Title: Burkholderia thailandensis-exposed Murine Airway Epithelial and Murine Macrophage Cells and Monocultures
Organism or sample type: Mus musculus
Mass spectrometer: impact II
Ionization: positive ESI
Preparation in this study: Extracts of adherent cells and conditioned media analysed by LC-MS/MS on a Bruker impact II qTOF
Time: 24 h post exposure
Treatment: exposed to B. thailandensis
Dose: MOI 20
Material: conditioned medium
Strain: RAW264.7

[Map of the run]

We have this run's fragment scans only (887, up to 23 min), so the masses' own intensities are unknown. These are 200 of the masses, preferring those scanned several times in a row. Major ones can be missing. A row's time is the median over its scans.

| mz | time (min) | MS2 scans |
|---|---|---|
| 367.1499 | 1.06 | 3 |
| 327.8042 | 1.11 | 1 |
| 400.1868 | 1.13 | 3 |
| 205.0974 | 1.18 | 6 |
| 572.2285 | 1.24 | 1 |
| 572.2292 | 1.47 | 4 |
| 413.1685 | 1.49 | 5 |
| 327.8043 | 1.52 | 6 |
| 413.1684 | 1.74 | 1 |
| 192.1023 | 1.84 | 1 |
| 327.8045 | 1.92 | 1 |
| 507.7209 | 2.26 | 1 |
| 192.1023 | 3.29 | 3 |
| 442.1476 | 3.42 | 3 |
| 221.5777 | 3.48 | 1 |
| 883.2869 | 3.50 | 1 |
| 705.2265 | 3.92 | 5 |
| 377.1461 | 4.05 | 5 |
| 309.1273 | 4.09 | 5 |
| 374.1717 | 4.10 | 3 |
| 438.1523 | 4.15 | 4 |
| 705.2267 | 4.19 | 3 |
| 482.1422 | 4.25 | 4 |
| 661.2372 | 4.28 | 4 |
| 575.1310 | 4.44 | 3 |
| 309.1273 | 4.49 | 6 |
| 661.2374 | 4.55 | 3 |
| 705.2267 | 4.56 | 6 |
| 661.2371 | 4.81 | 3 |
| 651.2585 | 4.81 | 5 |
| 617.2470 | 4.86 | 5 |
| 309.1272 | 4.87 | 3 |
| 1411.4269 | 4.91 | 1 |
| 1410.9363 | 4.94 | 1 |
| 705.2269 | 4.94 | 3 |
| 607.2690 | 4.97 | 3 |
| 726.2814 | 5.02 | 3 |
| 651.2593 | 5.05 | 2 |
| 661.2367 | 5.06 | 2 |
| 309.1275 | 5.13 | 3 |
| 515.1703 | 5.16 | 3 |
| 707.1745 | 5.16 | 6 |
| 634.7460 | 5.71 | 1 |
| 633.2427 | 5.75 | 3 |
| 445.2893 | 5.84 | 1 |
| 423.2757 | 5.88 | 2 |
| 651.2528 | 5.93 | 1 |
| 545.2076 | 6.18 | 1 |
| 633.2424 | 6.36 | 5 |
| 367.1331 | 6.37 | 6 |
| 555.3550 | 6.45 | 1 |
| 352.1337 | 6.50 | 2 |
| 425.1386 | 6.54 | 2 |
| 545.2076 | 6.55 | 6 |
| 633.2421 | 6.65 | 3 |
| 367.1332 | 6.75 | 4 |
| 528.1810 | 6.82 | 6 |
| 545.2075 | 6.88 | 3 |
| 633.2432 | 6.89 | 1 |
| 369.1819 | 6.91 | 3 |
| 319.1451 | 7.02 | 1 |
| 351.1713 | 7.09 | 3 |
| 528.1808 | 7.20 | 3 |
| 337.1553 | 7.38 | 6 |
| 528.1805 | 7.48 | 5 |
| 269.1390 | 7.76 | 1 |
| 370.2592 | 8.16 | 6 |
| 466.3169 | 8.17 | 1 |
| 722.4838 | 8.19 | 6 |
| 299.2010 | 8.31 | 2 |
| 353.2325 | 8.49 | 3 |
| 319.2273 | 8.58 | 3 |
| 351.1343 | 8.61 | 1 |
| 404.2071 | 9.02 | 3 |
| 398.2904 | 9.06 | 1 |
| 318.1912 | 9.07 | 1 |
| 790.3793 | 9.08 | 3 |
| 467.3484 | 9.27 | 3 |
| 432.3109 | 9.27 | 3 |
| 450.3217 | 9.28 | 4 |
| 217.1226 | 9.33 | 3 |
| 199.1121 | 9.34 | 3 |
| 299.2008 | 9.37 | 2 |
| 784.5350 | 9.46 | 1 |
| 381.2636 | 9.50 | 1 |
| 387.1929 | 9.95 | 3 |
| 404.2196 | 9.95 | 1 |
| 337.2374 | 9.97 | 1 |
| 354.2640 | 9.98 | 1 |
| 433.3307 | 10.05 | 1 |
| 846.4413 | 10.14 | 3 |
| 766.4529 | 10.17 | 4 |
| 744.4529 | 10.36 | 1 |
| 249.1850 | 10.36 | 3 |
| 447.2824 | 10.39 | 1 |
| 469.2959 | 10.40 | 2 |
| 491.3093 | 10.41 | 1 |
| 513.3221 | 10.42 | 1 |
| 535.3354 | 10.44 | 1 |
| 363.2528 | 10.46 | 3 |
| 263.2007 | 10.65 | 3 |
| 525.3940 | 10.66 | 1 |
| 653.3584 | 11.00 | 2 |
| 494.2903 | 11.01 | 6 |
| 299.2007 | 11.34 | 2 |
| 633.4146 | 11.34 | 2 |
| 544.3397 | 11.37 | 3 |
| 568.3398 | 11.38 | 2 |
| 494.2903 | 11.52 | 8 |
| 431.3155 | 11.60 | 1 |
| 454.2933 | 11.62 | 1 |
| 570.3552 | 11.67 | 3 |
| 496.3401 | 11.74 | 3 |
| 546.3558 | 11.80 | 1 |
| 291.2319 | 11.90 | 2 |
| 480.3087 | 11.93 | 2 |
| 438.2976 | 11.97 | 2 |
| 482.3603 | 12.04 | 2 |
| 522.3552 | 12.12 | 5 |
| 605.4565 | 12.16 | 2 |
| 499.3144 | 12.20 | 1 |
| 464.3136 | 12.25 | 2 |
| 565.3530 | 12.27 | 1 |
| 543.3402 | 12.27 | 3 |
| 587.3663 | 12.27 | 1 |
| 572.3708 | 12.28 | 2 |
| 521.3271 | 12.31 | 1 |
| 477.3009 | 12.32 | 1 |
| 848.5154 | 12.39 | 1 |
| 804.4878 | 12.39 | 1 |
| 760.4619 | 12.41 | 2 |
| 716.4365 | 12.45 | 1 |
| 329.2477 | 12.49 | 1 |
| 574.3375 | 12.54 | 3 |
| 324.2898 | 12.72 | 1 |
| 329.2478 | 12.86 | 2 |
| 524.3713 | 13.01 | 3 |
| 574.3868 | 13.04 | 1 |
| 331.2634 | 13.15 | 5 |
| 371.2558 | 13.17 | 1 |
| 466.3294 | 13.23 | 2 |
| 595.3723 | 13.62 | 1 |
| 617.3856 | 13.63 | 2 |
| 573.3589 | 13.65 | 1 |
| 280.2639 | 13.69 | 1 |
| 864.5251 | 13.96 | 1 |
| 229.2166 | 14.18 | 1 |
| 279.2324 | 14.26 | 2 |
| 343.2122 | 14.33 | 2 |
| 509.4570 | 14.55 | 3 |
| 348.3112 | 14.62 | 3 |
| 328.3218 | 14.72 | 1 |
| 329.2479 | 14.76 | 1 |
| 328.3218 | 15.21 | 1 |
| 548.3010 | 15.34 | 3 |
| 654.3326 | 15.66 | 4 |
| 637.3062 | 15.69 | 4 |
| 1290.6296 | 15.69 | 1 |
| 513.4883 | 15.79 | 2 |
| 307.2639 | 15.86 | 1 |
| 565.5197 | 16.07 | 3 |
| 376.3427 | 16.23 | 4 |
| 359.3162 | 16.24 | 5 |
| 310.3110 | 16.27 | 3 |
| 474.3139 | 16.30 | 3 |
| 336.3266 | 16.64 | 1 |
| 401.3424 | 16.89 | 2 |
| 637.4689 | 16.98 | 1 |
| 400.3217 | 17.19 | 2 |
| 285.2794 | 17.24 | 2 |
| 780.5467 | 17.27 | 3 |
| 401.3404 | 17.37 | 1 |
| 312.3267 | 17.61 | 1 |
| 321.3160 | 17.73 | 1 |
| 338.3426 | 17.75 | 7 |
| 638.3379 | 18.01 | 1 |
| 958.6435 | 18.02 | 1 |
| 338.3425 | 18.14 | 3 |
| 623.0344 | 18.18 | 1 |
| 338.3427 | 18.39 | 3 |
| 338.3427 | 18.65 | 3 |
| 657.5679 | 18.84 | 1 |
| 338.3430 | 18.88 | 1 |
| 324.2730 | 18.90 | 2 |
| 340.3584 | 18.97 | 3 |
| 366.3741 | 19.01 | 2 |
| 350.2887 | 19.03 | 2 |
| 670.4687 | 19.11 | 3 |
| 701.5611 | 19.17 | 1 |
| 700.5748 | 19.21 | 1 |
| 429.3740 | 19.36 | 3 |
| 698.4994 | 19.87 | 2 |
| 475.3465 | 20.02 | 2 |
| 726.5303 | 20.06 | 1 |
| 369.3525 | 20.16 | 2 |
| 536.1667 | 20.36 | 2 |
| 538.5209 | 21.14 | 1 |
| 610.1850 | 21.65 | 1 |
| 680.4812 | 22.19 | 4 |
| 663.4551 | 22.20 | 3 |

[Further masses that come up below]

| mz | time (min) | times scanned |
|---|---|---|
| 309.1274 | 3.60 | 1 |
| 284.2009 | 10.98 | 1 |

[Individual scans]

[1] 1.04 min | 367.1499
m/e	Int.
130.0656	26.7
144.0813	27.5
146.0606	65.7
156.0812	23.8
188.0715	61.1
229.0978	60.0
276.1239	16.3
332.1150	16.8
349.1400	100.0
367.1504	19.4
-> [M+H]+ of C17H22N2O7; probably 1-beta-D-Glucopyranosyl-L-tryptophan, NC(Cc1cn(C2OC(CO)C(O)C(O)C2O)c2ccccc12)C(=O)O or a near isomer.
Fragment ions: m/z 367.1504 precursor; m/z 349.1400 C17H21N2O6+; m/z 276.1239 C15H18NO4+; m/z 229.0978 C13H13N2O2+; m/z 188.0715 C11H10NO2+; m/z 156.0812 C11H10N+; m/z 146.0606 C9H8NO+; m/z 144.0813 C10H10N+; m/z 130.0656 C9H8N+

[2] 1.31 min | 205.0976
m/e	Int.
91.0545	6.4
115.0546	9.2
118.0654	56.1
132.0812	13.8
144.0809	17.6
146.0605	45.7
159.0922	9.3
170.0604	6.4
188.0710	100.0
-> Neutral formula C11H12N2O2 ([M+H]+); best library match Tryptophan, SMILES NC(Cc1c[nH]c2ccccc12)C(=O)O.
Fragment ions: m/z 188.0710 C11H10NO2+; m/z 170.0604 C11H8NO+; m/z 159.0922 C10H11N2+ tryptophan immonium; m/z 146.0605 C9H8NO+; m/z 144.0809 C10H10N+; m/z 132.0812 C9H10N+ (piece *Cc1c[nH]c2ccccc12); m/z 118.0654 C8H8N+ (piece *c1c[nH]c2ccccc12); m/z 115.0546 C9H7+; m/z 91.0545 C7H7+

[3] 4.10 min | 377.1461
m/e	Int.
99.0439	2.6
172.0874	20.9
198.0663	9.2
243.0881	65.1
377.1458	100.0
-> Riboflavin, C17H20N4O6, [M+H]+, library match (level 2). SMILES Cc1cc2nc3c(=O)[nH]c(=O)nc-3n(CC(O)C(O)C(O)CO)c2cc1C No standard was run, so an isomer is possible. Compound class: Organoheterocyclic compounds / Pteridines and derivatives.
Fragment ions: m/z 377.1458 precursor; m/z 243.0881 C12H11N4O2+ (piece *n1c2nc(=O)[nH]c(=O)c-2nc2cc(C)c(C)cc21); m/z 198.0663 C11H8N3O+; m/z 172.0874 C10H10N3+; m/z 99.0439 C5H7O2+

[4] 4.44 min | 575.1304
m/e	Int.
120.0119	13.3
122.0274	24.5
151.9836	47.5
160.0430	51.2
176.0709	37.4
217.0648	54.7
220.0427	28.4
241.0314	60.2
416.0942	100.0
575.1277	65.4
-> [M+H]+ of C22H30N4O8S3; probably CC1(C)SC(C(NC(=O)Cc2ccccc2)C(=O)NC(CSSCC(N)C(=O)O)C(=O)O)NC1C(=O)O or a near isomer. Likely class: Carboxylic acids and derivatives.
Fragment ions: m/z 575.1277 precursor; m/z 220.0427 C11H10NO2S+; m/z 176.0709 C10H10NO2+; m/z 160.0430 C6H10NO2S+; m/z 122.0274 C3H8NO2S+; m/z 120.0119 C3H6NO2S+

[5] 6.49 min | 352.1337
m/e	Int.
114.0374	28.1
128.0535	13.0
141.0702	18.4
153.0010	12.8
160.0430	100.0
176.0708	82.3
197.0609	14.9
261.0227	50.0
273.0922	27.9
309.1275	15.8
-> [M+NH4]+ of C16H18N2O4S; a weak lead is Penicillin G, CC1(C)SC2C(NC(=O)Cc3ccccc3)C(=O)N2C1C(=O)O or something close to it. Likely class: Peptidomimetics.
Fragment ions: m/z 309.1275 C15H21N2O3S+; m/z 273.0922 C14H15N3OS+•; m/z 197.0609 C13H9O2+; m/z 176.0708 C10H10NO2+; m/z 160.0430 C6H10NO2S+; m/z 153.0010 C7H5O2S+; m/z 141.0702 C11H9+; m/z 128.0535 C6H10NS+; m/z 114.0374 C5H8NS+

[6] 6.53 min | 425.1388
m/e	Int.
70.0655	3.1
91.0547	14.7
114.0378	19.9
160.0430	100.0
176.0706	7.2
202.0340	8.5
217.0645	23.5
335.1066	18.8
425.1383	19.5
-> [M+H]+ of C19H24N2O7S; a weak lead is Furbucillin, CC(C)CC(OC(=O)c1ccco1)C(=O)NC1C(=O)N2C1SC(C)(C)C2C(=O)O or something close to it. A better scan would help confirm this.
Fragment ions: m/z 425.1383 precursor; m/z 335.1066 C16H19N2O4S+; m/z 202.0340 C7H8NO6+; m/z 176.0706 C10H10NO2+; m/z 160.0430 C6H10NO2S+; m/z 114.0378 C5H8NS+; m/z 91.0547 C7H7+

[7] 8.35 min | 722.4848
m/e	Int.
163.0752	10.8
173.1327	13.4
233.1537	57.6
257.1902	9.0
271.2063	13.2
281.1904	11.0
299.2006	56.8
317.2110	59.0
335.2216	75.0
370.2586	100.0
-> [2M+NH4]+ of C20H32O5; probably Prostaglandin E2, CCCCCC(O)C=CC1C(O)CC(=O)C1CC=CCCCC(=O)O or a near isomer. This ion alone may not settle the call.
Fragment ions: m/z 370.2586 C20H36NO5+; m/z 335.2216 C20H31O4+; m/z 317.2110 C20H29O3+; m/z 299.2006 C20H27O2+; m/z 281.1904 C20H25O+; m/z 271.2063 C19H27O+; m/z 257.1902 C18H25O+; m/z 233.1537 C15H21O2+; m/z 173.1327 C13H17+; m/z 163.0752 C10H11O2+

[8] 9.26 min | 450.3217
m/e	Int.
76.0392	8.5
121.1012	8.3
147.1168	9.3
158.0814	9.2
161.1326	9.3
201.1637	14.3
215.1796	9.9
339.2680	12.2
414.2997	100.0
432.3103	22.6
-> Putatively Glycoursodeoxycholic acid (C26H43NO5, [M+H]+): CC(CCC(=O)NCC(=O)O)C1CCC2C3C(O)CC4CC(O)CCC4(C)C3CCC12C Ambiguous: glycodeoxycholic acid (CC(CCC(=O)NCC(=O)O)C1CCC2C3CCC4CC(O)CCC4(C)C3CC(O)C12C) fits too.
Fragment ions: m/z 432.3103 C26H42NO4+; m/z 414.2997 C26H40NO3+; m/z 339.2680 C24H35O+; m/z 215.1796 C16H23+; m/z 201.1637 C15H21+; m/z 161.1326 C12H17+; m/z 158.0814 C7H12NO3+; m/z 147.1168 C11H15+; m/z 121.1012 C9H13+; m/z 76.0392 C2H6NO2+

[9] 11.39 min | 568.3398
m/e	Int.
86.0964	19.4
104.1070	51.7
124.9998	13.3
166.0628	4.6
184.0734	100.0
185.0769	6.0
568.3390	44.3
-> lysophosphatidylcholine; LPC 22:6; C30H50NO7P; [M+H]+. The chain is known only by its carbons and double bonds.
Fragment ions: m/z 568.3390 precursor; m/z 184.0734 C5H15NO4P+; m/z 166.0628 C5H13NO3P+; m/z 124.9998 C2H6O4P+; m/z 104.1070 C5H14NO+; m/z 86.0964 C5H12N+

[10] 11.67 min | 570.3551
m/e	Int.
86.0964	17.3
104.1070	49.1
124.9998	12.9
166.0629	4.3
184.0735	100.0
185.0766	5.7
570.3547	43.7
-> Fragments are those of a lysophosphatidylcholine. Mass fits LPC 22:5, C30H52NO7P, as [M+H]+. Double-bond position and branching are not determined.
Fragment ions: m/z 570.3547 precursor; m/z 184.0735 C5H15NO4P+; m/z 166.0629 C5H13NO3P+; m/z 124.9998 C2H6O4P+; m/z 104.1070 C5H14NO+; m/z 86.0964 C5H12N+

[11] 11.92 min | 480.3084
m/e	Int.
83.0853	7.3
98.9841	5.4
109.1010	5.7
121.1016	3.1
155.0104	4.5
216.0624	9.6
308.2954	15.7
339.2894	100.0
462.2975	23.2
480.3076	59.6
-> [M+H]+ of LPE 18:1, C23H46NO7P (rule-based lipid annotation). Double-bond position and branching are not determined.
Fragment ions: m/z 480.3076 precursor; m/z 462.2975 C23H45NO6P+; m/z 339.2894 C21H39O3+; m/z 308.2954 C20H38NO+; m/z 216.0624 C5H15NO6P+; m/z 155.0104 C3H8O5P+; m/z 109.1010 C8H13+; m/z 98.9841 H4O4P+; m/z 83.0853 C6H11+

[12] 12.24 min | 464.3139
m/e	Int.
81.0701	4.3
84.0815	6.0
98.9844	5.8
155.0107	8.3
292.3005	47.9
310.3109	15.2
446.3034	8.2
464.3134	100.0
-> [M+H]+ of LPE O-18:2, C23H46NO6P; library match, given at the level the spectrum supports. Class: ether lysophosphatidylethanolamine.
Fragment ions: m/z 464.3134 precursor; m/z 310.3109 C20H40NO+; m/z 292.3005 C20H38N+; m/z 155.0107 C3H8O5P+; m/z 98.9844 H4O4P+; m/z 84.0815 C5H10N+; m/z 81.0701 C6H9+

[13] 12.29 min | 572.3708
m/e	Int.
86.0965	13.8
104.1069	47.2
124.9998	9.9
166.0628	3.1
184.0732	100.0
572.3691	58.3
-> LPC 22:4, C30H54NO7P, [M+H]+; lysophosphatidylcholine by its class-specific fragments. The chain is known only by its carbons and double bonds.
Fragment ions: m/z 572.3691 precursor; m/z 184.0732 C5H15NO4P+; m/z 124.9998 C2H6O4P+; m/z 104.1069 C5H14NO+; m/z 86.0965 C5H12N+

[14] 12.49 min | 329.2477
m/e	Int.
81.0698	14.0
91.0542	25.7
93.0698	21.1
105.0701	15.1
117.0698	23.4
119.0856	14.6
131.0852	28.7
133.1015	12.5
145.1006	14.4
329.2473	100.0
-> Likely the lipid FA 22:5;O (C22H34O3, [M+H-H2O]+).
Fragment ions: m/z 329.2473 precursor; m/z 145.1006 C11H13+; m/z 133.1015 C10H13+; m/z 131.0852 C10H11+; m/z 119.0856 C9H11+; m/z 117.0698 C9H9+; m/z 105.0701 C8H9+; m/z 93.0698 C7H9+; m/z 91.0542 C7H7+; m/z 81.0698 C6H9+

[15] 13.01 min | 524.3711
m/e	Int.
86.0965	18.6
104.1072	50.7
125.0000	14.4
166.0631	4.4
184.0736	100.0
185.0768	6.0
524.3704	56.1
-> Lipid: LPC 18:0 (C26H54NO7P, [M+H]+).
Fragment ions: m/z 524.3704 precursor; m/z 184.0736 C5H15NO4P+; m/z 166.0631 C5H13NO3P+; m/z 125.0000 C2H6O4P+; m/z 104.1072 C5H14NO+; m/z 86.0965 C5H12N+

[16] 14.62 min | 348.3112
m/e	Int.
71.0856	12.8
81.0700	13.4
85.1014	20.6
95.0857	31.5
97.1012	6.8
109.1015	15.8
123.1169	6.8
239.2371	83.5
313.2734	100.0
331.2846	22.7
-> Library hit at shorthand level: MG 16:0 | C19H38O4 | [M+NH4]+. The spectrum gives chain length, not branching or attachment site.
Fragment ions: m/z 331.2846 C19H39O4+; m/z 313.2734 C19H37O3+; m/z 239.2371 C16H31O+; m/z 123.1169 C9H15+; m/z 109.1015 C8H13+; m/z 97.1012 C7H13+; m/z 95.0857 C7H11+; m/z 85.1014 C6H13+; m/z 81.0700 C6H9+; m/z 71.0856 C5H11+

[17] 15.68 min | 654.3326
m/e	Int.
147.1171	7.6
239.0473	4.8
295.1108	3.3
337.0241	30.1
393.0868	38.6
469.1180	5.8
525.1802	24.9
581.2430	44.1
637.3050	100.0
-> [M+NH4]+ of C33H50O8P2; best candidate, uncertain: CC(C)(C)c1ccc(OP2(=O)OCC3(CO2)COP(=O)(Oc2ccc(C(C)(C)C)cc2C(C)(C)C)OC3)c(C(C)(C)C)c1. Likely class: Organic phosphoric acids and derivatives.
Ranked candidates for C33H50O8P2 [M+NH4]+: CC(C)(C)c1ccc(OP2(=O)OCC3(CO2)COP(=O)(Oc2ccc(C(C)(C)C)cc2C(C)(C)C)OC3)c(C(C)(C)C)c1 (0.66); none of these (0.34)
Fragment ions: m/z 637.3050 C33H51O8P2+; m/z 581.2430 C29H43O8P2+; m/z 525.1802 C25H35O8P2+; m/z 469.1180 C21H27O8P2+; m/z 393.0868 C15H23O8P2+; m/z 337.0241 C11H15O8P2+; m/z 239.0473 C11H12O4P+; m/z 147.1171 C11H15+

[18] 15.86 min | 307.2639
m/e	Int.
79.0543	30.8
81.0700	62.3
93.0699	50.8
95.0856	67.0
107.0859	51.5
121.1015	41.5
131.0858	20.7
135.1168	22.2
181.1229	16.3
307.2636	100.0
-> C20H34O2, [M+H]+: FA 20:3 or an isomer (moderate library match). Compound class: fatty acid.
Fragment ions: m/z 307.2636 precursor; m/z 181.1229 C11H17O2+; m/z 135.1168 C10H15+; m/z 131.0858 C10H11+; m/z 121.1015 C9H13+; m/z 107.0859 C8H11+; m/z 95.0856 C7H11+; m/z 93.0699 C7H9+; m/z 81.0700 C6H9+; m/z 79.0543 C6H7+

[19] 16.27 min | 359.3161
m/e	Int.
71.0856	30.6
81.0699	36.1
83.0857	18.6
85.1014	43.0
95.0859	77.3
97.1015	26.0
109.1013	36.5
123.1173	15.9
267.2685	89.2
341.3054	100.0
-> C21H42O4, [M+H]+: MG 18:0 or an isomer (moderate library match). (monoacylglycerol).
Fragment ions: m/z 341.3054 C21H41O3+; m/z 267.2685 C18H35O+; m/z 123.1173 C9H15+; m/z 109.1013 C8H13+; m/z 97.1015 C7H13+; m/z 95.0859 C7H11+; m/z 85.1014 C6H13+; m/z 83.0857 C6H11+; m/z 81.0699 C6H9+; m/z 71.0856 C5H11+

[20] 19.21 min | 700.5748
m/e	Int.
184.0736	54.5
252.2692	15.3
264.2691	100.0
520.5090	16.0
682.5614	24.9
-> Lipid: HexCer 18:1;O2/16:0 (C40H77NO8, [M+H]+).
Fragment ions: m/z 682.5614 C40H76NO7+; m/z 520.5090 C34H66NO2+; m/z 264.2691 C18H34N+; m/z 252.2692 C17H34N+

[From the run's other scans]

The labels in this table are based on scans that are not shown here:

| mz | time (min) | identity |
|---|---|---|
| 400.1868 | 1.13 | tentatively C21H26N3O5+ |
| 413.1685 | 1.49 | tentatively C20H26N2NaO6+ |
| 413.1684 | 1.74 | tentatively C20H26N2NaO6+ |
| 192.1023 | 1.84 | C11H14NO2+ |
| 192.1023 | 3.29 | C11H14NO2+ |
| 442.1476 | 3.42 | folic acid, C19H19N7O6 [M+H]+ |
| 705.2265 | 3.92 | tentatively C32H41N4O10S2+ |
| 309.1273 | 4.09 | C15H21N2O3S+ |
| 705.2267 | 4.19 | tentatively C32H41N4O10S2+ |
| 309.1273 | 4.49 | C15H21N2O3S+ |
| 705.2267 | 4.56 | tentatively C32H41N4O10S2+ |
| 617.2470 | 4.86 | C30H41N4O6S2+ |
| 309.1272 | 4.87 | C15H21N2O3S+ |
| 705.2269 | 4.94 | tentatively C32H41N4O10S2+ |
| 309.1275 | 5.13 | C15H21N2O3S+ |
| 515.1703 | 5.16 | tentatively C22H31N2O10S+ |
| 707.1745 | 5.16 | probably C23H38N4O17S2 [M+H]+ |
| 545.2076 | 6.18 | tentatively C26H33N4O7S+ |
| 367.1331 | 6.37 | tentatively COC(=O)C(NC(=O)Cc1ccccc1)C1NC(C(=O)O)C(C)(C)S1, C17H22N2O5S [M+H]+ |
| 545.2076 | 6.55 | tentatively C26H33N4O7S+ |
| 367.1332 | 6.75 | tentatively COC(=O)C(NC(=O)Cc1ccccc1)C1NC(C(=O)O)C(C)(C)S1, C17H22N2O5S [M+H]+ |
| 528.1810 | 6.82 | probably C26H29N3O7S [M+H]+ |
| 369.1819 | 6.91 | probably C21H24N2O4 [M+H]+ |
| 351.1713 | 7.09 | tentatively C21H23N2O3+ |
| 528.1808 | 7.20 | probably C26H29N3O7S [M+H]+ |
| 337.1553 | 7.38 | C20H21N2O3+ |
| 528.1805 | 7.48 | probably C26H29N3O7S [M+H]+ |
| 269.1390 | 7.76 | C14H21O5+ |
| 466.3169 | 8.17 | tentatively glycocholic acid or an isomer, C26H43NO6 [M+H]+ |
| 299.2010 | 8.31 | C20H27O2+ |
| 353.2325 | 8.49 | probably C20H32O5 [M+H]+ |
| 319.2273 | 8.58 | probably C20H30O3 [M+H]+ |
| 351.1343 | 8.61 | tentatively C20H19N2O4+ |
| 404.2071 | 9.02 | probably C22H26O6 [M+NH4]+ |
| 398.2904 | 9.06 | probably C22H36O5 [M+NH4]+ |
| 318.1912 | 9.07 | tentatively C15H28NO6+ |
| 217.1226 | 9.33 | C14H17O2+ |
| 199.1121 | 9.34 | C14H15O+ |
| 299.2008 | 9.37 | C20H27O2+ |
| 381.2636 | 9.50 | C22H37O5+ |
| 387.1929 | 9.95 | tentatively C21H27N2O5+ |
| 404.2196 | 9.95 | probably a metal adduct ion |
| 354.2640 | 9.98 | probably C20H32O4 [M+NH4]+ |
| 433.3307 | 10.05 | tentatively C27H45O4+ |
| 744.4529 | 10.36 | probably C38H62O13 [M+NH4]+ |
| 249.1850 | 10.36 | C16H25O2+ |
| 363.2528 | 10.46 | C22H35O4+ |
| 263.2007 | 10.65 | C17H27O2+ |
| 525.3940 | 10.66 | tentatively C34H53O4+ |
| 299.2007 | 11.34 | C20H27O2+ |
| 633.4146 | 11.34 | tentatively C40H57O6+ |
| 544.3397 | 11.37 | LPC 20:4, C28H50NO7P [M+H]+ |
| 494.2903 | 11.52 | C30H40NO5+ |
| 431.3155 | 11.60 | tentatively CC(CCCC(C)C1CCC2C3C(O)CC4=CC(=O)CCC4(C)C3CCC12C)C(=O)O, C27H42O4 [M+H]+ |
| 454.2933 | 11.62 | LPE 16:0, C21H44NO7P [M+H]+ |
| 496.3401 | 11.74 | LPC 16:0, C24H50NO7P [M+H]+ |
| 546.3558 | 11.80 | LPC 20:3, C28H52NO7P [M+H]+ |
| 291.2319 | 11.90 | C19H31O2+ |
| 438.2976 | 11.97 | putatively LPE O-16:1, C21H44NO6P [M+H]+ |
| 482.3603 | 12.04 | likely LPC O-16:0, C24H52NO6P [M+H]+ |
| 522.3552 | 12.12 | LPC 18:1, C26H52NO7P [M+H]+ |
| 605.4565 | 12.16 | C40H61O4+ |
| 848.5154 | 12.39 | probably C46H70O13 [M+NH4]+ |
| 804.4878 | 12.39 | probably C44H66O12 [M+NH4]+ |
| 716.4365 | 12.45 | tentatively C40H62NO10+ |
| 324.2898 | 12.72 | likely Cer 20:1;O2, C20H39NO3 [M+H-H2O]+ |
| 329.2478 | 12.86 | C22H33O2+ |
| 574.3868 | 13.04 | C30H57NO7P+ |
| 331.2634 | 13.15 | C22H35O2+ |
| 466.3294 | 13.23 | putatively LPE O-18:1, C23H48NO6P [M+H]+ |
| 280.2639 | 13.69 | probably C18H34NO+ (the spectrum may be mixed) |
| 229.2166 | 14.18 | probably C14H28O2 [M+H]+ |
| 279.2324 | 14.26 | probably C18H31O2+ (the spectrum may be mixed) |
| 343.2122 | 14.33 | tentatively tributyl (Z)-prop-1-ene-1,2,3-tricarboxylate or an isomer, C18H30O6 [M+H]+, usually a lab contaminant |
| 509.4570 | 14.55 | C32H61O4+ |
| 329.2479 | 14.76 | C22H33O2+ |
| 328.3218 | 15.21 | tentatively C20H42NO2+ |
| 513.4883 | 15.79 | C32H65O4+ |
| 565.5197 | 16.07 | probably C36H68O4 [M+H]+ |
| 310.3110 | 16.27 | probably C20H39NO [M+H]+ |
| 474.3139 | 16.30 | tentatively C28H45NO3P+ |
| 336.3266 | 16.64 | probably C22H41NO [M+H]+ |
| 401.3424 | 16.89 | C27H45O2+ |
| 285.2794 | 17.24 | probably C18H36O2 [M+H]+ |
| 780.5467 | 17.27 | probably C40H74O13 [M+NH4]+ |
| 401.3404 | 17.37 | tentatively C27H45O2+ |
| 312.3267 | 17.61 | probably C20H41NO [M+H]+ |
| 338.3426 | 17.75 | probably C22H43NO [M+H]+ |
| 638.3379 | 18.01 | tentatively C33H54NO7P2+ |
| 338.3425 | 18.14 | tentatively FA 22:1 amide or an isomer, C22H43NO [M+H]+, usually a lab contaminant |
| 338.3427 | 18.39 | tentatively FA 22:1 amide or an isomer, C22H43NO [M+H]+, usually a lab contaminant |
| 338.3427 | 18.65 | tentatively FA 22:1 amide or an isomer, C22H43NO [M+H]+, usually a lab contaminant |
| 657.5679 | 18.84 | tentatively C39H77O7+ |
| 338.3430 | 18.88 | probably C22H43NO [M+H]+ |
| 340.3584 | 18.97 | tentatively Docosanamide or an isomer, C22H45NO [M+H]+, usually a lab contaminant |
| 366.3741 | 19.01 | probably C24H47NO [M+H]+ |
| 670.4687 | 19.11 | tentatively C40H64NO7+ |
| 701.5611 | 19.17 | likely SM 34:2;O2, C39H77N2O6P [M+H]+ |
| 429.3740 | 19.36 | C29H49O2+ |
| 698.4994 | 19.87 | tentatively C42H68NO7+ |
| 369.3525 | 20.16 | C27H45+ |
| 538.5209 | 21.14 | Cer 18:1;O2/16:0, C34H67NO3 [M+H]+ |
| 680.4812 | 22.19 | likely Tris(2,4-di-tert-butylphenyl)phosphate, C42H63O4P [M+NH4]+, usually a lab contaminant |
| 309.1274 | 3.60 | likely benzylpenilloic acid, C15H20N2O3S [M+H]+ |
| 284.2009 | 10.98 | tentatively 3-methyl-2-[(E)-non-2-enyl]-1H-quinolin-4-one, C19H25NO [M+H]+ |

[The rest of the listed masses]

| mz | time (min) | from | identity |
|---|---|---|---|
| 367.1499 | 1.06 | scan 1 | likely 1-beta-D-Glucopyranosyl-L-tryptophan or an isomer, C17H22N2O7 [M+H]+ |
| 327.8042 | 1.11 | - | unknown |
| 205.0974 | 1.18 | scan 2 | putatively Tryptophan, C11H12N2O2 [M+H]+ |
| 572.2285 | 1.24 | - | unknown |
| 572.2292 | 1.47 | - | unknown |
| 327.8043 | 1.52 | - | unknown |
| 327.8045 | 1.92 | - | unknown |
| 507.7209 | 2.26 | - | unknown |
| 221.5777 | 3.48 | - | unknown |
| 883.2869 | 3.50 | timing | probably [2M+H]+ of the molecule that gives 442.1476 (folic acid) |
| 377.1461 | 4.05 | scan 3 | putatively Riboflavin, C17H20N4O6 [M+H]+ |
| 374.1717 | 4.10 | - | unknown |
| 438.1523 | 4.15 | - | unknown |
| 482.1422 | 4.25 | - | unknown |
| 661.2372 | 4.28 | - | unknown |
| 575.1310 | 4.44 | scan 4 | likely CC1(C)SC(C(NC(=O)Cc2ccccc2)C(=O)NC(CSSCC(N)C(=O)O)C(=O)O)NC1C(=O)O or an isomer, C22H30N4O8S3 [M+H]+ |
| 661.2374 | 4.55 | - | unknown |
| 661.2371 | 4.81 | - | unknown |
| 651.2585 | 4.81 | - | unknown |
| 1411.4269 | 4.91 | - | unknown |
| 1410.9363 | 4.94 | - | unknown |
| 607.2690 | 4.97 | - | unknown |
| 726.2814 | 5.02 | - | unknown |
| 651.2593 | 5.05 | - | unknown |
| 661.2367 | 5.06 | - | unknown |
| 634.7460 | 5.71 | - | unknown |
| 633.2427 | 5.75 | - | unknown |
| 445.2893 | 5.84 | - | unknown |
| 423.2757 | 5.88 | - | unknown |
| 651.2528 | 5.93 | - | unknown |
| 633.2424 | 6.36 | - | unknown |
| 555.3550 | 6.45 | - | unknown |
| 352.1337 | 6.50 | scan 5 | tentatively Penicillin G or an isomer, C16H18N2O4S [M+NH4]+ |
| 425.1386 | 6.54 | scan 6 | tentatively Furbucillin or an isomer, C19H24N2O7S [M+H]+ |
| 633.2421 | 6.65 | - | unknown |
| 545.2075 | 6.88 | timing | probably [M+NH4]+ of the molecule that gives 528.1810 (C26H29N3O7S) |
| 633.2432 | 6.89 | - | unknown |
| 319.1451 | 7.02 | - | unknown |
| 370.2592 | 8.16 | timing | probably [M+NH4]+ of the molecule that gives 722.4838 (likely Prostaglandin E2 or an isomer) |
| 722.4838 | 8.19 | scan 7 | likely Prostaglandin E2 or an isomer, C20H32O5 [2M+NH4]+ |
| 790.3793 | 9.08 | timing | probably [2M+NH4]+ of the molecule that gives 404.2071 (C22H26O6) |
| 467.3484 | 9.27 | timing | probably [M+NH4]+ of the molecule that gives 450.3217 (putatively Glycoursodeoxycholic acid or an isomer) |
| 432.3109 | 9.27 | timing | probably [M+H-H2O]+ of the molecule that gives 450.3217 (putatively Glycoursodeoxycholic acid or an isomer) |
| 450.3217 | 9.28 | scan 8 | putatively Glycoursodeoxycholic acid or an isomer, C26H43NO5 [M+H]+ |
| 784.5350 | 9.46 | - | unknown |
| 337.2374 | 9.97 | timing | probably [M+H]+ of the molecule that gives 354.2640 (C20H32O4) |
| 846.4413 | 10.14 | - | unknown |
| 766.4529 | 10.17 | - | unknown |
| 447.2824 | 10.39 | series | probably a PEG-type polymer or detergent, one of a series 44.026 Da apart in neutral mass |
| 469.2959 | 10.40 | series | probably a PEG-type polymer or detergent, one of a series 44.026 Da apart in neutral mass |
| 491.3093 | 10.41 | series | probably a PEG-type polymer or detergent, one of a series 44.026 Da apart in neutral mass |
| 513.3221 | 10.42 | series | probably a PEG-type polymer or detergent, one of a series 44.026 Da apart in neutral mass |
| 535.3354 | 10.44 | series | probably a PEG-type polymer or detergent, one of a series 44.026 Da apart in neutral mass |
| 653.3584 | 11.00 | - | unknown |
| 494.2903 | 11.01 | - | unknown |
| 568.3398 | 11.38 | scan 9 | LPC 22:6, C30H50NO7P [M+H]+ |
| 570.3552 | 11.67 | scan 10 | LPC 22:5, C30H52NO7P [M+H]+ |
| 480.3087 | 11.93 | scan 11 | LPE 18:1, C23H46NO7P [M+H]+ |
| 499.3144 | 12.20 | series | probably a PEG-type polymer or detergent, one of a series 44.026 Da apart in neutral mass |
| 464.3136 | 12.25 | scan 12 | putatively LPE O-18:2, C23H46NO6P [M+H]+ |
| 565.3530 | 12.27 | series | probably a PEG-type polymer or detergent, one of a series 44.026 Da apart in neutral mass |
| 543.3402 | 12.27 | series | probably a PEG-type polymer or detergent, one of a series 44.026 Da apart in neutral mass |
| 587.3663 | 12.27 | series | probably a PEG-type polymer or detergent, one of a series 44.026 Da apart in neutral mass |
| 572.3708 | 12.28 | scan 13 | LPC 22:4, C30H54NO7P [M+H]+ |
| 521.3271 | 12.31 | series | probably a PEG-type polymer or detergent, one of a series 44.026 Da apart in neutral mass |
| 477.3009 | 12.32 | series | probably a PEG-type polymer or detergent, one of a series 44.026 Da apart in neutral mass |
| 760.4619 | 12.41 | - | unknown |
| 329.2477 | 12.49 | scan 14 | likely FA 22:5;O, C22H34O3 [M+H-H2O]+ |
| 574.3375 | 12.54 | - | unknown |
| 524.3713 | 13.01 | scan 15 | LPC 18:0, C26H54NO7P [M+H]+ |
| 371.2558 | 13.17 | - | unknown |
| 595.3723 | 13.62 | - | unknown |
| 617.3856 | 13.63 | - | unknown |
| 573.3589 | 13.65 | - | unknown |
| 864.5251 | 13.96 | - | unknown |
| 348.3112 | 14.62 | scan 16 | putatively MG 16:0, C19H38O4 [M+NH4]+ |
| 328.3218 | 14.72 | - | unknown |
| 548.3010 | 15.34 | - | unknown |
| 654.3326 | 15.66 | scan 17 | tentatively CC(C)(C)c1ccc(OP2(=O)OCC3(CO2)COP(=O)(Oc2ccc(C(C)(C)C)cc2C(C)(C)C)OC3)c(C(C)(C)C)c1, C33H50O8P2 [M+NH4]+, usually a lab contaminant |
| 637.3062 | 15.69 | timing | probably [M+H]+ of the molecule that gives 654.3326 (C33H50O8P2), usually a lab contaminant |
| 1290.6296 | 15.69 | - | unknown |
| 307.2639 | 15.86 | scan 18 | tentatively FA 20:3 or an isomer, C20H34O2 [M+H]+ |
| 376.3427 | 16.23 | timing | probably [M+NH4]+ of the molecule that gives 359.3162 (tentatively MG 18:0 or an isomer) |
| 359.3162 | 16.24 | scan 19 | tentatively MG 18:0 or an isomer, C21H42O4 [M+H]+ |
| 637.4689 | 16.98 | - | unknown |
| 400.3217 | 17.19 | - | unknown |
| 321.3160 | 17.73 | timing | probably [M+H-NH3]+ of the molecule that gives 338.3426 (C22H43NO) |
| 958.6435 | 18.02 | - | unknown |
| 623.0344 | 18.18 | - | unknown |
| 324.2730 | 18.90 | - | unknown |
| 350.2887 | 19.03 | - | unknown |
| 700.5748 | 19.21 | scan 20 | HexCer 18:1;O2/16:0, C40H77NO8 [M+H]+ |
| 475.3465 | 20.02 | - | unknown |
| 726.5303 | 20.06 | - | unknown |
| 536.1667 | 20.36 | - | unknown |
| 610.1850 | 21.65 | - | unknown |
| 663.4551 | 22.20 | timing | probably [M+H]+ of the molecule that gives 680.4812 (likely Tris(2,4-di-tert-butylphenyl)phosphate), usually a lab contaminant |

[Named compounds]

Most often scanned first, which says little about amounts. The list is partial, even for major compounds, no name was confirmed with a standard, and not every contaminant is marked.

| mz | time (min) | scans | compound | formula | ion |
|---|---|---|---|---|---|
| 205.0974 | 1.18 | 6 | putatively Tryptophan | C11H12N2O2 | [M+H]+ |
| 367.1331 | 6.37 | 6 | tentatively COC(=O)C(NC(=O)Cc1ccccc1)C1NC(C(=O)O)C(C)(C)S1 | C17H22N2O5S | [M+H]+ |
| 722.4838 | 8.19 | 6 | likely Prostaglandin E2 or an isomer | C20H32O5 | [2M+NH4]+ |
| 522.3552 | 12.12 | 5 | LPC 18:1 | C26H52NO7P | [M+H]+ |
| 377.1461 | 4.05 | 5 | putatively Riboflavin | C17H20N4O6 | [M+H]+ |
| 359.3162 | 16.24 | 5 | tentatively MG 18:0 or an isomer | C21H42O4 | [M+H]+ |
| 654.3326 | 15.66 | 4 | tentatively CC(C)(C)c1ccc(OP2(=O)OCC3(CO2)COP(=O)(Oc2ccc(C(C)(C)C)cc2C(C)(C)C)OC3)c(C(C)(C)C)c1, usually a lab contaminant | C33H50O8P2 | [M+NH4]+ |
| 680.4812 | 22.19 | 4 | likely Tris(2,4-di-tert-butylphenyl)phosphate, usually a lab contaminant | C42H63O4P | [M+NH4]+ |
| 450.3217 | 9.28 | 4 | putatively Glycoursodeoxycholic acid or an isomer | C26H43NO5 | [M+H]+ |
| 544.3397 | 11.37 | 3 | LPC 20:4 | C28H50NO7P | [M+H]+ |
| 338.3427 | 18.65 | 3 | tentatively FA 22:1 amide or an isomer, usually a lab contaminant | C22H43NO | [M+H]+ |
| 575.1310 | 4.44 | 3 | likely CC1(C)SC(C(NC(=O)Cc2ccccc2)C(=O)NC(CSSCC(N)C(=O)O)C(=O)O)NC1C(=O)O or an isomer | C22H30N4O8S3 | [M+H]+ |
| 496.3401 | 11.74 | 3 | LPC 16:0 | C24H50NO7P | [M+H]+ |
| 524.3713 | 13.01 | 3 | LPC 18:0 | C26H54NO7P | [M+H]+ |
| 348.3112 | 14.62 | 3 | putatively MG 16:0 | C19H38O4 | [M+NH4]+ |
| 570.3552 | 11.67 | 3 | LPC 22:5 | C30H52NO7P | [M+H]+ |
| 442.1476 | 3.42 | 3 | folic acid | C19H19N7O6 | [M+H]+ |
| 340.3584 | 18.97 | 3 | tentatively Docosanamide or an isomer, usually a lab contaminant | C22H45NO | [M+H]+ |
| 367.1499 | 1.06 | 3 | likely 1-beta-D-Glucopyranosyl-L-tryptophan or an isomer | C17H22N2O7 | [M+H]+ |
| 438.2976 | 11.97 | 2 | putatively LPE O-16:1 | C21H44NO6P | [M+H]+ |
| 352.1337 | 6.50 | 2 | tentatively Penicillin G or an isomer | C16H18N2O4S | [M+NH4]+ |
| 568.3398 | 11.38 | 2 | LPC 22:6 | C30H50NO7P | [M+H]+ |
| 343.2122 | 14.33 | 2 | tentatively tributyl (Z)-prop-1-ene-1,2,3-tricarboxylate or an isomer, usually a lab contaminant | C18H30O6 | [M+H]+ |
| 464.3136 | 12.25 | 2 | putatively LPE O-18:2 | C23H46NO6P | [M+H]+ |
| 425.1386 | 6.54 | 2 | tentatively Furbucillin or an isomer | C19H24N2O7S | [M+H]+ |
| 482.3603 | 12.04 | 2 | likely LPC O-16:0 | C24H52NO6P | [M+H]+ |
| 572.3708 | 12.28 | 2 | LPC 22:4 | C30H54NO7P | [M+H]+ |
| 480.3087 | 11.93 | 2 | LPE 18:1 | C23H46NO7P | [M+H]+ |
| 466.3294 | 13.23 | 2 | putatively LPE O-18:1 | C23H48NO6P | [M+H]+ |
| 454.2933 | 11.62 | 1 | LPE 16:0 | C21H44NO7P | [M+H]+ |
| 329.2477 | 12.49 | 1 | likely FA 22:5;O | C22H34O3 | [M+H-H2O]+ |
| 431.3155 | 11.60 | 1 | tentatively CC(CCCC(C)C1CCC2C3C(O)CC4=CC(=O)CCC4(C)C3CCC12C)C(=O)O | C27H42O4 | [M+H]+ |
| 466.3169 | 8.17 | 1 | tentatively glycocholic acid or an isomer | C26H43NO6 | [M+H]+ |
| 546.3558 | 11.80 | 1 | LPC 20:3 | C28H52NO7P | [M+H]+ |
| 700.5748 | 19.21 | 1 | HexCer 18:1;O2/16:0 | C40H77NO8 | [M+H]+ |
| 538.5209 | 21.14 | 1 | Cer 18:1;O2/16:0 | C34H67NO3 | [M+H]+ |
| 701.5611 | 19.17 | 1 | likely SM 34:2;O2 | C39H77N2O6P | [M+H]+ |
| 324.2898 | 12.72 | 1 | likely Cer 20:1;O2 | C20H39NO3 | [M+H-H2O]+ |
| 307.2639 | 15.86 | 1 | tentatively FA 20:3 or an isomer | C20H34O2 | [M+H]+ |
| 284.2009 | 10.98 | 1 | tentatively 3-methyl-2-[(E)-non-2-enyl]-1H-quinolin-4-one | C19H25NO | [M+H]+ |
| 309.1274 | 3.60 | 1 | likely benzylpenilloic acid | C15H20N2O3S | [M+H]+ |